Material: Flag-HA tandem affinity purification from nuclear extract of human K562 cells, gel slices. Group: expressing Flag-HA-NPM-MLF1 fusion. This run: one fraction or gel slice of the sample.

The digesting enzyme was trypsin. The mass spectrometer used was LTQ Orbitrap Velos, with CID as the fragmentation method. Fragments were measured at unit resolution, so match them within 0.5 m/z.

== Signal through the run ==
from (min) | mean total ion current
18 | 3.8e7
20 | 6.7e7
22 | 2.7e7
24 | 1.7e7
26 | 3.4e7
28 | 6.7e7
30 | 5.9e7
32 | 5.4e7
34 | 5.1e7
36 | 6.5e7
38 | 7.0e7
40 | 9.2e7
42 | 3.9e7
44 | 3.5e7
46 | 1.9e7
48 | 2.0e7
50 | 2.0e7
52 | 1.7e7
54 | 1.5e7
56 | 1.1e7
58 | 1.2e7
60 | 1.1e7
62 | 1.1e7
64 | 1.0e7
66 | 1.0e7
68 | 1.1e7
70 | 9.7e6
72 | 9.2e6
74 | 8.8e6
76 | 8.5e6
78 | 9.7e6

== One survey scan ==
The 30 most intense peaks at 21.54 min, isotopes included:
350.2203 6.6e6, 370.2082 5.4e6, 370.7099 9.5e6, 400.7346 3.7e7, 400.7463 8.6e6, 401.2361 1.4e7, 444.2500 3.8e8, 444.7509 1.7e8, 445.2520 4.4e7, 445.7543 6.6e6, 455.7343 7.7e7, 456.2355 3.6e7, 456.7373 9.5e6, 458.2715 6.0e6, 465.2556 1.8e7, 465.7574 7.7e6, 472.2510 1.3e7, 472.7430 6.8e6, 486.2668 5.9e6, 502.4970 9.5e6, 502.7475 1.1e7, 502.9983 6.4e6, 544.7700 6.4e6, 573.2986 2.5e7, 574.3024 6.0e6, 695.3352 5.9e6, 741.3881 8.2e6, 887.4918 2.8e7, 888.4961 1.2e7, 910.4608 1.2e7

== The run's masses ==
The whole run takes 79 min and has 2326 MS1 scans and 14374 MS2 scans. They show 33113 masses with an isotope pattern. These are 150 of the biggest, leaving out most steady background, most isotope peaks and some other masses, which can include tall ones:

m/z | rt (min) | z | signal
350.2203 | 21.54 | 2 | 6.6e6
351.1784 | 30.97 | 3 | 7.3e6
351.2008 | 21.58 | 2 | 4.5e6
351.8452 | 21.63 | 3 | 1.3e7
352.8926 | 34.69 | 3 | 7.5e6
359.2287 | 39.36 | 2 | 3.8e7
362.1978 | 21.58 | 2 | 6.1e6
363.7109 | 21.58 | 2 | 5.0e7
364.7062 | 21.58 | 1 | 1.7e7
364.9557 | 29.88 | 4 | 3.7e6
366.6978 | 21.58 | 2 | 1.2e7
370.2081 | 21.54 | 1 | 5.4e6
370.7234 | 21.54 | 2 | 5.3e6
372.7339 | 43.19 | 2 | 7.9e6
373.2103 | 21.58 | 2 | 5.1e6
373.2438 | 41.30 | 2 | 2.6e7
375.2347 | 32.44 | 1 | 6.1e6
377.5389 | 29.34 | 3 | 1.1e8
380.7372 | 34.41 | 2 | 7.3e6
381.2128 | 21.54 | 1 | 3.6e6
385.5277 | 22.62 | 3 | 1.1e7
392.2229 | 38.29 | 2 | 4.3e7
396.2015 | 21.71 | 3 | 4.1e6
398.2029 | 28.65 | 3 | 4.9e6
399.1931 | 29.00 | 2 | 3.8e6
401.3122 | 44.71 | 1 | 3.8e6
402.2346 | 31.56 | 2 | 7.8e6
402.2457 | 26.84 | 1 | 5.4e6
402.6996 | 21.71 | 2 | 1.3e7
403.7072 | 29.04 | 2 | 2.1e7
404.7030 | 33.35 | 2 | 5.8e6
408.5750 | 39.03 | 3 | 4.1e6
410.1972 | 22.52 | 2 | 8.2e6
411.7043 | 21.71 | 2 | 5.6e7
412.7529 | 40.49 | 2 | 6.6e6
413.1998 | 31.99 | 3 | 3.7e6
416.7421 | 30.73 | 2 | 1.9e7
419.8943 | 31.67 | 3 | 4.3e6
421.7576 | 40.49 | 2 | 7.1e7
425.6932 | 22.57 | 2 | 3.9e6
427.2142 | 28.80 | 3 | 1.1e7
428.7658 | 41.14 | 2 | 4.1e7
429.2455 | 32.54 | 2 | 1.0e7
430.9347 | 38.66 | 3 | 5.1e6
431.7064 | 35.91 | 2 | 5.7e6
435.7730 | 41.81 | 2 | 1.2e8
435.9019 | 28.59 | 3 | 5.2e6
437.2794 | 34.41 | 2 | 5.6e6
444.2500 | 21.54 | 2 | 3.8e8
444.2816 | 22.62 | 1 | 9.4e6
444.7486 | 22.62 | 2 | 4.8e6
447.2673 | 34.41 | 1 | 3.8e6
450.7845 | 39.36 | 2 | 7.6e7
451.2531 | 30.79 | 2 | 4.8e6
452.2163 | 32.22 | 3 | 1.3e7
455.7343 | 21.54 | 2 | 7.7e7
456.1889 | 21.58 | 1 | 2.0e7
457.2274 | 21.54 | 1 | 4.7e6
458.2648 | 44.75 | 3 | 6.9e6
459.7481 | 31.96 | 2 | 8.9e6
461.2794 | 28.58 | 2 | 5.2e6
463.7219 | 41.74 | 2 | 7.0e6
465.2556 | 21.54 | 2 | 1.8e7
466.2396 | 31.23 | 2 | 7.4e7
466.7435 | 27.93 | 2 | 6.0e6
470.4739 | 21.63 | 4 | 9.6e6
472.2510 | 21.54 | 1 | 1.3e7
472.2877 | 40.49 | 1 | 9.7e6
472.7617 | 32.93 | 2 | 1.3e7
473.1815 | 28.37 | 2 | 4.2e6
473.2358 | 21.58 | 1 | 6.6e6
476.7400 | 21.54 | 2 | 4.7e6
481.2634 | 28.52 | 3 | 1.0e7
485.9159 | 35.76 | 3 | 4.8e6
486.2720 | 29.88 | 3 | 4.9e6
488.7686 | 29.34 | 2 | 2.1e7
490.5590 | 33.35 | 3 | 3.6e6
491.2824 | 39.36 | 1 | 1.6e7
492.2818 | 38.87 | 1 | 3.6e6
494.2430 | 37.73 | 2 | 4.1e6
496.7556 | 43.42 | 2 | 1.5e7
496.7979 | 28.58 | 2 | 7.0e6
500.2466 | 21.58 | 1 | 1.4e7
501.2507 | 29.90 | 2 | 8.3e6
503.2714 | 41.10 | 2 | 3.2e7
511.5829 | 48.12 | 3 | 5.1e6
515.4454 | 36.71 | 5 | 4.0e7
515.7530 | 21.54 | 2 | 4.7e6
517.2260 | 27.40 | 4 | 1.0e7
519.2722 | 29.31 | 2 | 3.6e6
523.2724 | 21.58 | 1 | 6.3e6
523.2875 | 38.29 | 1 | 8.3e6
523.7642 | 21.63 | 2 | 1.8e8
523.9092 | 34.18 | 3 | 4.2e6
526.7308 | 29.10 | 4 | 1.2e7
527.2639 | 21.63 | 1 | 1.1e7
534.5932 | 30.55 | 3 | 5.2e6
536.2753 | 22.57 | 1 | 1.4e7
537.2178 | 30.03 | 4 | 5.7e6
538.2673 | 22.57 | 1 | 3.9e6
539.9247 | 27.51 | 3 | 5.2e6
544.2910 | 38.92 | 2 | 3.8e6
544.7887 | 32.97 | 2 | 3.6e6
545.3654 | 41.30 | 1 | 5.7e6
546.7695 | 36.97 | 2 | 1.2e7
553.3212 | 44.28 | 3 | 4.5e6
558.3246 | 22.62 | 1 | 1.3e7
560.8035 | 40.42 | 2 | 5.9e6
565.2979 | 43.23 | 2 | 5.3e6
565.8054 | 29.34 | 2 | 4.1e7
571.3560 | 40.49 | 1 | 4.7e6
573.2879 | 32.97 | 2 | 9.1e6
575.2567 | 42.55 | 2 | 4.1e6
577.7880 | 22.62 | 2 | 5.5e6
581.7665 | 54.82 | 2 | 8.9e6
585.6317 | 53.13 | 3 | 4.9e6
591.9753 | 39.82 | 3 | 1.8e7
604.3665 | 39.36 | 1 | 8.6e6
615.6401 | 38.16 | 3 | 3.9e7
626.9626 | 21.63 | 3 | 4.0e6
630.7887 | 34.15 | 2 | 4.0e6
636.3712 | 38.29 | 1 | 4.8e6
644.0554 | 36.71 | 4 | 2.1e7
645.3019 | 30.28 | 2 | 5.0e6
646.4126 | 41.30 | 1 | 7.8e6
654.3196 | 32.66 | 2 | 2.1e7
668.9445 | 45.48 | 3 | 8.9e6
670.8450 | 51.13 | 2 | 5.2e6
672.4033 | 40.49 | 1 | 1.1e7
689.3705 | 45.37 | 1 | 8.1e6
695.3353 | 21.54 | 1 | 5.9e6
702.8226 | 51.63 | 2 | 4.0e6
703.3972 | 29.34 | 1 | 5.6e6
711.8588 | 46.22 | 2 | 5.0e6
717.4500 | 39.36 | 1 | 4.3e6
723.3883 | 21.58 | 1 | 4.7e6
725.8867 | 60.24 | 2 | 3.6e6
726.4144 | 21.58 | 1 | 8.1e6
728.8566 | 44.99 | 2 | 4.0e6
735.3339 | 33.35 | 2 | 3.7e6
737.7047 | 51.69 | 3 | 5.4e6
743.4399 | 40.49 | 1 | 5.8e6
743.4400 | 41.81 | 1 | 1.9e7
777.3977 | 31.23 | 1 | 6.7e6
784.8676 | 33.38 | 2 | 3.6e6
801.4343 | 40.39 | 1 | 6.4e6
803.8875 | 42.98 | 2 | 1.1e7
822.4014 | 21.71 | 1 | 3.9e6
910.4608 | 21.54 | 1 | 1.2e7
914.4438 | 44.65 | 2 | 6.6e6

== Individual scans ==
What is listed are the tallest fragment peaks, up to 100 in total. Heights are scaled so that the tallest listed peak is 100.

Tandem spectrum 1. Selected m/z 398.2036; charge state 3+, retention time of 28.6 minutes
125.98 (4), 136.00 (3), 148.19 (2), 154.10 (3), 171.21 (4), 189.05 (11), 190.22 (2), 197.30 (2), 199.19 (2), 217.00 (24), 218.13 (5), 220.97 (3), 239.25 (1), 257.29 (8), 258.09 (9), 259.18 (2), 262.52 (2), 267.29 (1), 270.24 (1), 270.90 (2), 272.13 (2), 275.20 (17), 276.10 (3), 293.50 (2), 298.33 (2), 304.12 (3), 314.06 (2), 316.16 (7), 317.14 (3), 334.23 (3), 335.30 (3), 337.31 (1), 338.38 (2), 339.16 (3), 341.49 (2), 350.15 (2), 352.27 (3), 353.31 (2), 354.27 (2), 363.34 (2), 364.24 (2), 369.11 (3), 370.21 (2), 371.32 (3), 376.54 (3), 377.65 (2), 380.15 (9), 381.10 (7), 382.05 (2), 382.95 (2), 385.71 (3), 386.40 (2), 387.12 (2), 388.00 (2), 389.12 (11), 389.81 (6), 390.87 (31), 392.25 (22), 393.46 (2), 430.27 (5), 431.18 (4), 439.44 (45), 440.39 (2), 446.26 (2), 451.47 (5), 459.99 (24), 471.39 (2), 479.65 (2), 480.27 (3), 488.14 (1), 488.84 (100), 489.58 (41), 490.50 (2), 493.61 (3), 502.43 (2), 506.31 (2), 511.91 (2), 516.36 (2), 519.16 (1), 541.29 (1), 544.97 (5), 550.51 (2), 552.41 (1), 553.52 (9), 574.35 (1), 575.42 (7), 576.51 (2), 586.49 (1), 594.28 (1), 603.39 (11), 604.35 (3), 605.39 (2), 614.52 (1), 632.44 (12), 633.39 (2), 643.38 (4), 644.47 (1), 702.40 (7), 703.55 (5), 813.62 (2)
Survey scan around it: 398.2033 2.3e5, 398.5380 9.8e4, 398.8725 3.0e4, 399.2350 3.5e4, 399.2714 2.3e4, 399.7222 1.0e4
Assignments: 275.20 [y2], 489.58 [y4], 643.38 [y6], 390.87 [y7^2], 439.44 [y8^2], 488.84 [y9^2], 553.52 [y10^2], 217.00 [b2], 316.16 [b3], 459.99 [b9^2], 258.09 [y2-NH3], 189.05 [a2], 392.25 [parent-H2O^3], 490.50 [y4 iso1], 644.47 [y6 iso1]
Proposed sequence: SEVPHGPVDQK [99%]
From: BAG family molecular chaperone regulator 2 (BAG2, O95816)

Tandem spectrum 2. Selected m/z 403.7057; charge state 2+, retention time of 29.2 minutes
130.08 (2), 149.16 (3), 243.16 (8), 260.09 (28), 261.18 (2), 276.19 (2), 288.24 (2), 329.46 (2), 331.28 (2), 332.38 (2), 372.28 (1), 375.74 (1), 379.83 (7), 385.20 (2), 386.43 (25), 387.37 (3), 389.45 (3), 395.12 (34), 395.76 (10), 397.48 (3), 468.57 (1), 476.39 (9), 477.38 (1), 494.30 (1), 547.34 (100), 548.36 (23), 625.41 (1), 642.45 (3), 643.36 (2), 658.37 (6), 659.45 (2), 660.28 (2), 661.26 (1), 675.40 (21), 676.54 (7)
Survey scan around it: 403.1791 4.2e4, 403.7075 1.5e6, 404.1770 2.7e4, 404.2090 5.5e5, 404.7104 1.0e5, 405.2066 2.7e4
Assignments: 389.45 [y3], 476.39 [y4], 547.34 [y5], 675.40 [y6], 260.09 [b2], 331.28 [b3], 130.08 [y1-NH3], 658.37 [y6-NH3], 243.16 [b2-NH3], 642.45 [b6-H2O], 395.12 [parent-H2O^2], 477.38 [y4 iso1], 548.36 [y5 iso1], 659.45 [y6-NH3 iso1], 676.54 [y6 iso1]
Proposed sequence: MQASIEK [99%]
From: Nucleophosmin (NPM1, P06748)

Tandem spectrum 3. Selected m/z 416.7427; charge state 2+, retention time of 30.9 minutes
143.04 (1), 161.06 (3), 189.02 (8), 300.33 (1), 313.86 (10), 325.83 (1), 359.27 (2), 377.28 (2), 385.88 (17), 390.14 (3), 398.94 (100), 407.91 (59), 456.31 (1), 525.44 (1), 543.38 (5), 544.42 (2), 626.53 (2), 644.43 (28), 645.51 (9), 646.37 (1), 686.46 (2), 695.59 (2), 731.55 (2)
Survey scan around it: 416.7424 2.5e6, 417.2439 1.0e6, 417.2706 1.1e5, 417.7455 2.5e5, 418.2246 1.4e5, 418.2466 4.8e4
Assignments: 543.38 [y5], 644.43 [y6], 731.55 [y7], 189.02 [b2], 313.86 [y6-H2O^2], 161.06 [a2], 407.91 [parent-H2O^2], 544.42 [y5 iso1], 645.51 [y6 iso1]
Proposed sequence: TSTSPIVK [99%]

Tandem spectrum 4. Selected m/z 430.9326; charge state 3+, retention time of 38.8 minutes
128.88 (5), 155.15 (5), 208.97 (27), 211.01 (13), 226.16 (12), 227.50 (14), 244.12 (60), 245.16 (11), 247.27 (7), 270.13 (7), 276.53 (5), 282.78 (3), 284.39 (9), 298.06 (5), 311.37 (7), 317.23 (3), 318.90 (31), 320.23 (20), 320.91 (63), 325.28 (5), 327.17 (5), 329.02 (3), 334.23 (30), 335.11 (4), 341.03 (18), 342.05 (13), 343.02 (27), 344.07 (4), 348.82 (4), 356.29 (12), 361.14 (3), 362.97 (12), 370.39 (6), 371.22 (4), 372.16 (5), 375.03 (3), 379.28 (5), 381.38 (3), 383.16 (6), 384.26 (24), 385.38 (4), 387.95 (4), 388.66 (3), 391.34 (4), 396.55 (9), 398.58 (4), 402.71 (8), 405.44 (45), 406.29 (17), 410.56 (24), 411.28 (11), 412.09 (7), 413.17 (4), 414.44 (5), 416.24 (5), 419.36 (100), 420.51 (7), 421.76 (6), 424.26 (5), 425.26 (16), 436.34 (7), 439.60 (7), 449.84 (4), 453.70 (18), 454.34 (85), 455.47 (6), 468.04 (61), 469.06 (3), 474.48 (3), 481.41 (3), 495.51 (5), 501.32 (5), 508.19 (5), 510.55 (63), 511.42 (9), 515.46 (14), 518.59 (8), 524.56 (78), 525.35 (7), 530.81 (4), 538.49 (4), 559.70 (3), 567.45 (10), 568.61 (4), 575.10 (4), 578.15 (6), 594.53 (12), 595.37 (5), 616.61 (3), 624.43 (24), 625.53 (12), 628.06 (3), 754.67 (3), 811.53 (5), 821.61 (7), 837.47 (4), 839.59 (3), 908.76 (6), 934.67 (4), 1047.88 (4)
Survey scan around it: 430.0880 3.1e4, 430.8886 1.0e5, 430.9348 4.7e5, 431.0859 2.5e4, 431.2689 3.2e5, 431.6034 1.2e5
Assignments: 244.12 [y2], 454.34 [y4], 567.45 [y5], 284.39 [y5^2], 624.43 [y6], 405.44 [y8^2], 384.26 [b3], 481.41 [b4], 538.49 [b5], 334.23 [b6^2], 362.97 [b7^2], 837.47 [b8], 419.36 [b8^2], 934.67 [b9], 468.04 [b9^2], 524.56 [b10^2], 226.16 [y2-H2O], 515.46 [b10-H2O^2], 356.29 [a3], 425.26 [parent-H2O^3], 385.38 [b3 iso1], 455.47 [y4 iso1], 568.61 [y5 iso1], 625.53 [y6 iso1]
Proposed sequence: RKVPGEGLPLPK [99%]
From: DnaJ homolog subfamily B member 1 (DNAJB1, P25685)

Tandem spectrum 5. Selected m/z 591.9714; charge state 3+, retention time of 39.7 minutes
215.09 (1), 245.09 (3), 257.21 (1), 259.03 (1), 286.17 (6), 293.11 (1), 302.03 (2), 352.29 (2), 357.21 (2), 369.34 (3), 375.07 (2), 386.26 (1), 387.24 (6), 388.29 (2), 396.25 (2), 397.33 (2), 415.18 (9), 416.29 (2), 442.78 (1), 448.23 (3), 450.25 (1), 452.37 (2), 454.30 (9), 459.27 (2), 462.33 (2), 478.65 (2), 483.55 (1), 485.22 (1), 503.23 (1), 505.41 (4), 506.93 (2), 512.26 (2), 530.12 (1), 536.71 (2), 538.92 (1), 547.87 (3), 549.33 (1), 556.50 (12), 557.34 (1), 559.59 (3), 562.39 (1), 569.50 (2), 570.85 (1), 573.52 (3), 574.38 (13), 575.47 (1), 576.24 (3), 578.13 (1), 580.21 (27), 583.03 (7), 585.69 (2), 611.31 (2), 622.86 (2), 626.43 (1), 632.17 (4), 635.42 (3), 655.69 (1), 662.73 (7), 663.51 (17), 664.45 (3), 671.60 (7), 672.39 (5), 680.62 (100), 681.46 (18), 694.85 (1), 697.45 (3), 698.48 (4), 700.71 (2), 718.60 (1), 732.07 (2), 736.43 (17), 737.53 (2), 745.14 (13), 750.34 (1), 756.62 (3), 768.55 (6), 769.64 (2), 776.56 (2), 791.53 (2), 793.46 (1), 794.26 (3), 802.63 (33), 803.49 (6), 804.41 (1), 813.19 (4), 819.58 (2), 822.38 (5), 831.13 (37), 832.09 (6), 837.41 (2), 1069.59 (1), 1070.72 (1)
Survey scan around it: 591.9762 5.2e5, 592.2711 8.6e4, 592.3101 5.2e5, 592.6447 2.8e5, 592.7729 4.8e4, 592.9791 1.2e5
Assignments: 505.41 [y4], 663.51 [y6], 632.17 [y11^2], 680.62 [y12^2], 454.30 [y12^3], 745.14 [y13^2], 802.63 [y14^2], 831.13 [y15^2], 286.17 [b3], 415.18 [b4], 369.34 [b7^2], 556.50 [b10^2], 635.42 [b12^2], 574.38 [y5-H2O or y10-H2O^2], 416.29 [b4 iso1], 664.45 [y6 iso1]
Proposed sequence: IGDEPPKVFQASTQTR [99%]
From: Myeloid leukemia factor 1 (MLF1, P58340)

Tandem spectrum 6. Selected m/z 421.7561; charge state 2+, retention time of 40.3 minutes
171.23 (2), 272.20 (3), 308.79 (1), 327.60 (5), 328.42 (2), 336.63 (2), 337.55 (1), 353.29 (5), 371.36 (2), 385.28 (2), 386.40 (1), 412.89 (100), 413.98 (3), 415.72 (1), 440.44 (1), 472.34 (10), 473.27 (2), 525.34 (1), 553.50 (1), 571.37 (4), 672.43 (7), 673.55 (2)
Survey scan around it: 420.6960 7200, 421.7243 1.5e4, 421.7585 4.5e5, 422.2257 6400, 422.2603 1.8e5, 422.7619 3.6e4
Assignments: 385.28 [y3], 472.34 [y4], 672.43 [y6], 336.63 [y6^2], 171.23 [b2], 353.29 [b4-H2O], 412.89 [parent-H2O^2], 473.27 [y4 iso1], 673.55 [y6 iso1]
Proposed sequence: VATVSLPR [99%]
From: Trypsin (P00761, Sus scrofa), a common contaminant

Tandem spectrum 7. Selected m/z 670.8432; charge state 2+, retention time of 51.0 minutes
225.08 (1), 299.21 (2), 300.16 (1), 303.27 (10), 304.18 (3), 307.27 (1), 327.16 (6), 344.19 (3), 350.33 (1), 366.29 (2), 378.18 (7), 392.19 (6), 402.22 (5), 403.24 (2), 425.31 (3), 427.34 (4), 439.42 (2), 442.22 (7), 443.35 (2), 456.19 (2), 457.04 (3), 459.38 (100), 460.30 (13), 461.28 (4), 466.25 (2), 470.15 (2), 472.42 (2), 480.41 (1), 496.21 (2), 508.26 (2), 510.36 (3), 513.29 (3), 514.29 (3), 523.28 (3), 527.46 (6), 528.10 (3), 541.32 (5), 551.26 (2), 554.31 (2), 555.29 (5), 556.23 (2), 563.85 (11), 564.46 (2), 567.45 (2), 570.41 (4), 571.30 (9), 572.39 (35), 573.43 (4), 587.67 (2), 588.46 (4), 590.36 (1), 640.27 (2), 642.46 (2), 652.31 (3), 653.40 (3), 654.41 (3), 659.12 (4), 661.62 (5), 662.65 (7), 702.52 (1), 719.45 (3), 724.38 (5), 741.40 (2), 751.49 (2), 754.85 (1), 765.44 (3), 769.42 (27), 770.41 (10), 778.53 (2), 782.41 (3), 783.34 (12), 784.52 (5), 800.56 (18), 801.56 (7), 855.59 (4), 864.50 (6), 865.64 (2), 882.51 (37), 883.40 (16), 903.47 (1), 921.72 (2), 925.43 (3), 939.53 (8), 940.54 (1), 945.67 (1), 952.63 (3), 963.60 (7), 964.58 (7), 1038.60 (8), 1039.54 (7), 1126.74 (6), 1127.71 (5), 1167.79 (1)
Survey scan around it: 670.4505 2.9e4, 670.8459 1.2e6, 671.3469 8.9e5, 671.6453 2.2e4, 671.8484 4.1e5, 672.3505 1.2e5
Assignments: 303.27 [y2], 459.38 [y4], 572.39 [y5], 800.56 [y7], 963.60 [y8], 1126.74 [y9], 563.85 [y9^2], 378.18 [b3], 541.32 [b4], 769.42 [b6], 882.51 [b7], 939.53 [b8], 1038.60 [b9], 523.28 [b4-H2O], 652.31 [b5-H2O], 864.50 [b7-H2O], 513.29 [a4], 460.30 [y4 iso1], 573.43 [y5 iso1], 770.41 [b6 iso1], 801.56 [y7 iso1], 865.64 [b7-H2O iso1], 883.40 [b7 iso1], 940.54 [b8 iso1], 1127.71 [y9 iso1]
Proposed sequence: VDYYEVLGVQR [99%]
From: DnaJ homolog subfamily B member 6 (DNAJB6, O75190)

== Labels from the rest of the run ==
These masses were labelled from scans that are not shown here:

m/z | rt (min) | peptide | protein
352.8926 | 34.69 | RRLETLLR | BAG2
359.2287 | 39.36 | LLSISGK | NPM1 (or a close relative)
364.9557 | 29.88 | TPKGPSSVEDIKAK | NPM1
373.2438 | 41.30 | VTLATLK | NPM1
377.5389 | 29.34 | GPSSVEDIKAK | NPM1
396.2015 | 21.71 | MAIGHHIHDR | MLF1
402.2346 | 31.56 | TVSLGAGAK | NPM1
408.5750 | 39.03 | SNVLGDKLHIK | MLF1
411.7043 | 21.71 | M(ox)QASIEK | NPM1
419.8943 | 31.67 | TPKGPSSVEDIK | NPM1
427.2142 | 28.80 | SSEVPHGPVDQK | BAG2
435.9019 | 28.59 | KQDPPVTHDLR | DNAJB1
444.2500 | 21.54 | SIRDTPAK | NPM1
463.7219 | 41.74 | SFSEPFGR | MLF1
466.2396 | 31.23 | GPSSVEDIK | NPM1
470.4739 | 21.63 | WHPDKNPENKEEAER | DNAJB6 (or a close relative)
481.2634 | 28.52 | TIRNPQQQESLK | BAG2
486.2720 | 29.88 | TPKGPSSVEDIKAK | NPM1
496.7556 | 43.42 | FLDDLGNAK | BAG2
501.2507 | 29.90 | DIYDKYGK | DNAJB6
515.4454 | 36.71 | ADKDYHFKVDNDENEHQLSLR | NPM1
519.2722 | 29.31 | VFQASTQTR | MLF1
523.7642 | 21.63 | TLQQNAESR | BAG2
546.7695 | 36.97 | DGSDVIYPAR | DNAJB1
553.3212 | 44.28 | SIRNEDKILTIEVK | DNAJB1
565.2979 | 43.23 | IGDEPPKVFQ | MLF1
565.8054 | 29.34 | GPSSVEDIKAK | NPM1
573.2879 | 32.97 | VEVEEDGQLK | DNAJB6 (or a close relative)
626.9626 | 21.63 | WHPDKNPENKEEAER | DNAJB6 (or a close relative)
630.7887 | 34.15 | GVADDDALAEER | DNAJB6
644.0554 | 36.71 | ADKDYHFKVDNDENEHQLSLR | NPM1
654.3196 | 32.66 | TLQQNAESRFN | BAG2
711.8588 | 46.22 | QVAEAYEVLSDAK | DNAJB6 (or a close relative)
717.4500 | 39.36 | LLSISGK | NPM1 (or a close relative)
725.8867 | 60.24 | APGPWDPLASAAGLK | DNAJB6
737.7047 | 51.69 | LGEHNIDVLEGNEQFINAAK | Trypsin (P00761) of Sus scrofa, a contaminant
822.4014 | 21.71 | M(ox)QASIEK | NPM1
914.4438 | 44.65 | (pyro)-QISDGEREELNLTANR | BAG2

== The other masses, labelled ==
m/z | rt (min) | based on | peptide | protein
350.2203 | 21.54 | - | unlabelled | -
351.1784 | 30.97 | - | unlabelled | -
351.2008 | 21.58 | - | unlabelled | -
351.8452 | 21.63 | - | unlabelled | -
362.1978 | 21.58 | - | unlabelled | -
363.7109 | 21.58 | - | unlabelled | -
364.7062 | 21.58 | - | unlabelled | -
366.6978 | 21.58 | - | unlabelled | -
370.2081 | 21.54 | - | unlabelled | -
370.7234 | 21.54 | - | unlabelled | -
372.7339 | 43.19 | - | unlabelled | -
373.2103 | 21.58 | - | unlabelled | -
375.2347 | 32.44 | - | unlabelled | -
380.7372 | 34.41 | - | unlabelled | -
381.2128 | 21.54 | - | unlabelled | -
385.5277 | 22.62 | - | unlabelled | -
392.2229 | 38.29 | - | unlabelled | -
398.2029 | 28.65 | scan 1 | SEVPHGPVDQK | BAG2
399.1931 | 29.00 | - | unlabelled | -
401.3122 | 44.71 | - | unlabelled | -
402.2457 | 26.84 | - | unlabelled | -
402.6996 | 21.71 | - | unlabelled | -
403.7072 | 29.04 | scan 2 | MQASIEK | NPM1
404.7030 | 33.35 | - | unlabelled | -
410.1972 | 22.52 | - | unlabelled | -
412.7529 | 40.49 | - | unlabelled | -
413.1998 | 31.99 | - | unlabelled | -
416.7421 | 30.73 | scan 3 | TSTSPIVK | -
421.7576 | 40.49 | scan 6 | VATVSLPR | Trypsin (P00761) of Sus scrofa, a contaminant
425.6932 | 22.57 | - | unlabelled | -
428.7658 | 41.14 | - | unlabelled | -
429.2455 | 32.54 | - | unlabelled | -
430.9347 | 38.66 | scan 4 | RKVPGEGLPLPK | DNAJB1
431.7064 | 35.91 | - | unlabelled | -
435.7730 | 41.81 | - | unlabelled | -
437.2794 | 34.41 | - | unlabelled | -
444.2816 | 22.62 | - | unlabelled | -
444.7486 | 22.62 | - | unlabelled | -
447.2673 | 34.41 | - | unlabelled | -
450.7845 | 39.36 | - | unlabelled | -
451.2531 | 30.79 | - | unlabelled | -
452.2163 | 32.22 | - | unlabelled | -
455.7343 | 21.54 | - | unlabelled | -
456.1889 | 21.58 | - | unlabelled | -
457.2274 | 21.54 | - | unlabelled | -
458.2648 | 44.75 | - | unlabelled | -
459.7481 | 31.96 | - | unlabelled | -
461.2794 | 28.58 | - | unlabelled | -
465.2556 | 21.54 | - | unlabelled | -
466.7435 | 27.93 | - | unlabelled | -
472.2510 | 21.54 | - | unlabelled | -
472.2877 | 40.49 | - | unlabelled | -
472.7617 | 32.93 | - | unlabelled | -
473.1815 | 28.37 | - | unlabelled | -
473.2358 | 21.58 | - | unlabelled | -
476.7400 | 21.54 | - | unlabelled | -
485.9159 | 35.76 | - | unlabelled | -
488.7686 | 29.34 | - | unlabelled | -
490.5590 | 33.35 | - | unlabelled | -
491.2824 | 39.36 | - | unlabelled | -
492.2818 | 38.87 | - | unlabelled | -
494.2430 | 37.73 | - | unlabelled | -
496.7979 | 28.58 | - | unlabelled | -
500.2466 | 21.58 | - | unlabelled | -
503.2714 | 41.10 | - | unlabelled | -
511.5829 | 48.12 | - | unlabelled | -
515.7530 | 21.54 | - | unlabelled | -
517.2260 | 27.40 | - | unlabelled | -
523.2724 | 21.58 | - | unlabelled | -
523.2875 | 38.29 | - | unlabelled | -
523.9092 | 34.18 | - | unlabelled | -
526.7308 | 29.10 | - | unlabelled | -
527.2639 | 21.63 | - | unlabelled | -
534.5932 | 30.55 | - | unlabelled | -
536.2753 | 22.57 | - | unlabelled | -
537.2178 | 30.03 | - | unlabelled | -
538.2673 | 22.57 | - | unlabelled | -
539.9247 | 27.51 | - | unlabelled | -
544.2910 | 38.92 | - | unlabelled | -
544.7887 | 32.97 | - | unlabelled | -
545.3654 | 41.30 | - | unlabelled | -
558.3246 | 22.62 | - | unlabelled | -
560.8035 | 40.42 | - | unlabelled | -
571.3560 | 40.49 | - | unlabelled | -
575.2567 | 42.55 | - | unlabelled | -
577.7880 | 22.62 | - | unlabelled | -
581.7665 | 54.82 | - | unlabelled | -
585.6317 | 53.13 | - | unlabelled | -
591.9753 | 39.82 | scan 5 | IGDEPPKVFQASTQTR | MLF1
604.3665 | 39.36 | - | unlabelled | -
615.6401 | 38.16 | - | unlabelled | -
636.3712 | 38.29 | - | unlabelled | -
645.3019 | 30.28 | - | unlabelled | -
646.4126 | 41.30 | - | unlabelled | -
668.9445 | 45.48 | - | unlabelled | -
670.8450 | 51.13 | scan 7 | VDYYEVLGVQR | DNAJB6
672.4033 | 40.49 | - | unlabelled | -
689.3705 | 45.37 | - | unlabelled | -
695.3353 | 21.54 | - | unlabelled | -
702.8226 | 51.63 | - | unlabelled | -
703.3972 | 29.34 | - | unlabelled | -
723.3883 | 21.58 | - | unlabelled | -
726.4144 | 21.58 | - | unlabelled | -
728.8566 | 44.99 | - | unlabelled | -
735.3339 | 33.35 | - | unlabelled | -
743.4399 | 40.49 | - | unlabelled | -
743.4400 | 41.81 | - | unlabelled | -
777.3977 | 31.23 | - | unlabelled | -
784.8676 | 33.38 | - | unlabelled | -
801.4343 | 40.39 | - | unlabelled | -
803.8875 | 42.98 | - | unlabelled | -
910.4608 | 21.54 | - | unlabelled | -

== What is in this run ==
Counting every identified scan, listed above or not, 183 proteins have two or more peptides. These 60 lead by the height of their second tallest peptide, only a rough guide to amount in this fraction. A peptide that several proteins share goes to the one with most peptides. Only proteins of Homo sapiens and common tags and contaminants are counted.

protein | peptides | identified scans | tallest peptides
Nucleophosmin (NPM1, P06748) | 41 | 107 | 3.8e8 1.1e8 7.4e7
Trypsin (P00761, Sus scrofa), a common contaminant | 10 | 24 | 7.1e7 2.6e7 5.4e6
BAG family molecular chaperone regulator 2 (BAG2, O95816) | 22 | 55 | 1.8e8 2.1e7 2.1e7
DnaJ homolog subfamily B member 6 (DNAJB6, O75190) | 34 | 87 | 9.6e6 9.1e6 8.3e6
Myeloid leukemia factor 1 (MLF1, P58340) | 32 | 70 | 1.8e7 7.0e6 5.3e6
DnaJ homolog subfamily B member 1 (DNAJB1, P25685) | 23 | 35 | 1.2e7 6.0e6 5.2e6
Keratin, type I cytoskeletal 10 (KRT10, P13645), a common contaminant | 25 | 28 | 6.0e6 2.4e6 2.2e6
Heat shock cognate 71 kDa protein (HSPA8, P11142) | 29 | 47 | 3.9e6 2.2e6 1.2e6
Ribonuclease P protein subunit p30 (RPP30, P78346) | 15 | 19 | 2.8e6 2.1e6 7.3e5
Keratin, type II cytoskeletal 1 (KRT1, P04264), a common contaminant | 32 | 47 | 1.9e6 1.7e6 1.5e6
DnaJ homolog subfamily B member 4 (DNAJB4, Q9UDY4) | 21 | 27 | 2.5e6 1.7e6 1.2e6
Ribonuclease P protein subunit p40 (RPP40, O75818) | 8 | 18 | 2.4e6 1.7e6 4.5e5
Histone H1.4 (H1-4, P10412) | 12 | 15 | 2.9e6 1.5e6 1.0e6
Ribonuclease P protein subunit p38 (RPP38, P78345) | 8 | 11 | 1.7e6 1.5e6 9.1e5
Small ribosomal subunit protein uS4 (RPS9, P46781) | 10 | 10 | 2.2e6 1.3e6 9.8e5
Melanoma-associated antigen 9 (MAGEA9, P43362) | 13 | 24 | 2.2e6 1.2e6 6.2e5
Tubulin alpha-1B chain (TUBA1B, P68363) (or a close relative) | 14 | 17 | 1.3e6 1.2e6 3.2e5
Large ribosomal subunit protein eL13 (RPL13, P26373) | 6 | 7 | 1.4e6 1.2e6 7.6e5
Large ribosomal subunit protein uL23 (RPL23A, P62750) | 6 | 8 | 1.9e6 1.0e6 8.1e5
UPF0711 protein C18orf21 (C18orf21, Q32NC0) | 5 | 7 | 1.4e6 1.0e6 7.1e5
Keratin, type I cytoskeletal 9 (KRT9, P35527), a common contaminant | 14 | 22 | 1.0e6 8.8e5 4.9e5
Ribonuclease P protein subunit p29 (POP4, O95707) | 7 | 8 | 1.4e6 8.1e5 1.6e5
Keratin, type II cytoskeletal 2 epidermal (KRT2, P35908), a common contaminant | 19 | 21 | 1.3e6 7.6e5 6.7e5
Large ribosomal subunit protein eL19 (RPL19, P84098) | 6 | 6 | 1.8e6 6.6e5 1.2e5
Large ribosomal subunit protein eL6 (RPL6, Q02878) | 7 | 7 | 6.9e5 6.0e5 5.0e5
Ribonuclease P protein subunit p25 (RPP25, Q9BUL9) | 7 | 13 | 9.0e5 5.9e5 3.6e5
Poly(rC)-binding protein 1 (PCBP1, Q15365) | 6 | 7 | 7.6e5 5.9e5 3.5e5
Large ribosomal subunit protein uL22 (RPL17, P18621) | 5 | 7 | 6.3e5 5.4e5 1.6e5
E3 ubiquitin-protein ligase CHIP (STUB1, Q9UNE7) | 10 | 13 | 6.3e5 5.1e5 4.1e5
Small ribosomal subunit protein eS1 (RPS3A, P61247) | 6 | 7 | 5.7e5 5.0e5 2.8e5
Hemoglobin subunit alpha (HBA, P01966, Bos taurus), a common contaminant | 5 | 5 | 2.0e6 5.0e5 2.0e5
Actin, cytoplasmic 2 (ACTG1, P63261) (or a close relative) | 10 | 16 | 8.4e5 4.6e5 4.5e5
Small ribosomal subunit protein eS6 (RPS6, P62753) | 7 | 8 | 1.3e6 4.6e5 2.1e5
Histone H1.5 (H1-5, P16401) | 4 | 4 | 5.0e5 4.6e5 2.9e5
Large ribosomal subunit protein eL24 (RPL24, P83731) | 4 | 6 | 5.0e5 4.5e5 6.5e4
Heat shock 70 kDa protein 1A (HSPA1A, P0DMV8) | 21 | 28 | 7.0e5 4.2e5 3.7e5
Protein FRG1 (FRG1, Q14331) | 11 | 15 | 9.7e5 3.9e5 2.8e5
Small ribosomal subunit protein uS5 (RPS2, P15880) | 4 | 4 | 5.1e5 3.9e5 3.0e5
Cyclin-dependent kinase 9 (CDK9, P50750) | 7 | 9 | 7.3e5 3.8e5 2.2e5
Nucleoplasmin-3 (NPM3, O75607) | 6 | 13 | 3.0e6 3.6e5 3.5e5
Large ribosomal subunit protein uL2 (RPL8, P62917) | 6 | 6 | 4.9e5 3.4e5 1.7e5
Polycomb group RING finger protein 1 (PCGF1, Q9BSM1) | 8 | 9 | 4.3e5 3.3e5 2.1e5
Keratin, type II cytoskeletal 5 (KRT5, P13647), a common contaminant | 4 | 4 | 3.0e5 2.8e5 1.9e5
Small ribosomal subunit protein uS3 (RPS3, P23396) | 11 | 17 | 6.0e5 2.6e5 2.3e5
Keratin, type I cytoskeletal 14 (KRT14, P02533), a common contaminant | 8 | 8 | 3.9e5 2.6e5 1.7e5
Ribonuclease P protein subunit p25-like protein (RPP25L, Q8N5L8) | 5 | 8 | 6.7e5 2.6e5 7.8e4
Large ribosomal subunit protein uL24 (RPL26, P61254) | 6 | 7 | 6.5e5 2.5e5 1.6e5
Thyroid transcription factor 1-associated protein 26 (CCDC59, Q9P031) | 3 | 4 | 3.4e5 2.4e5 1.8e5
HCLS1-associated protein X-1 (HAX1, O00165) | 8 | 8 | 5.4e5 2.3e5 1.7e5
Zinc finger protein 740 (ZNF740, Q8NDX6) | 3 | 4 | 2.4e5 2.3e5 9.9e4
Ribonuclease P protein subunit p20 (POP7, O75817) | 3 | 3 | 2.7e5 2.2e5 1.5e5
Coiled-coil domain-containing protein 71L (CCDC71L, Q8N9Z2) | 7 | 7 | 2.2e5 2.1e5 2.0e5
Dermcidin (DCD, P81605), a common contaminant | 3 | 3 | 2.6e5 2.1e5 9300
Albumin (ALB, P02769, Bos taurus), a common contaminant | 9 | 9 | 3.8e5 2.0e5 1.9e5
Homeobox protein Hox-B9 (HOXB9, P17482) | 5 | 5 | 5.8e5 1.9e5 1.6e5
Replication factor C subunit 2 (RFC2, P35250) | 4 | 4 | 3.5e5 1.9e5 1.3e5
U3 small nucleolar ribonucleoprotein protein IMP4 (IMP4, Q96G21) | 4 | 4 | 2.0e5 1.9e5 8.3e4
Keratin, type II cytoskeletal 6A (KRT6A, P02538), a common contaminant | 9 | 9 | 2.5e5 1.8e5 1.3e5
Replication factor C subunit 4 (RFC4, P35249) | 8 | 8 | 2.0e5 1.8e5 1.1e5
Keratin, type I cytoskeletal 16 (KRT16, P08779), a common contaminant | 6 | 6 | 2.9e5 1.8e5 1.7e5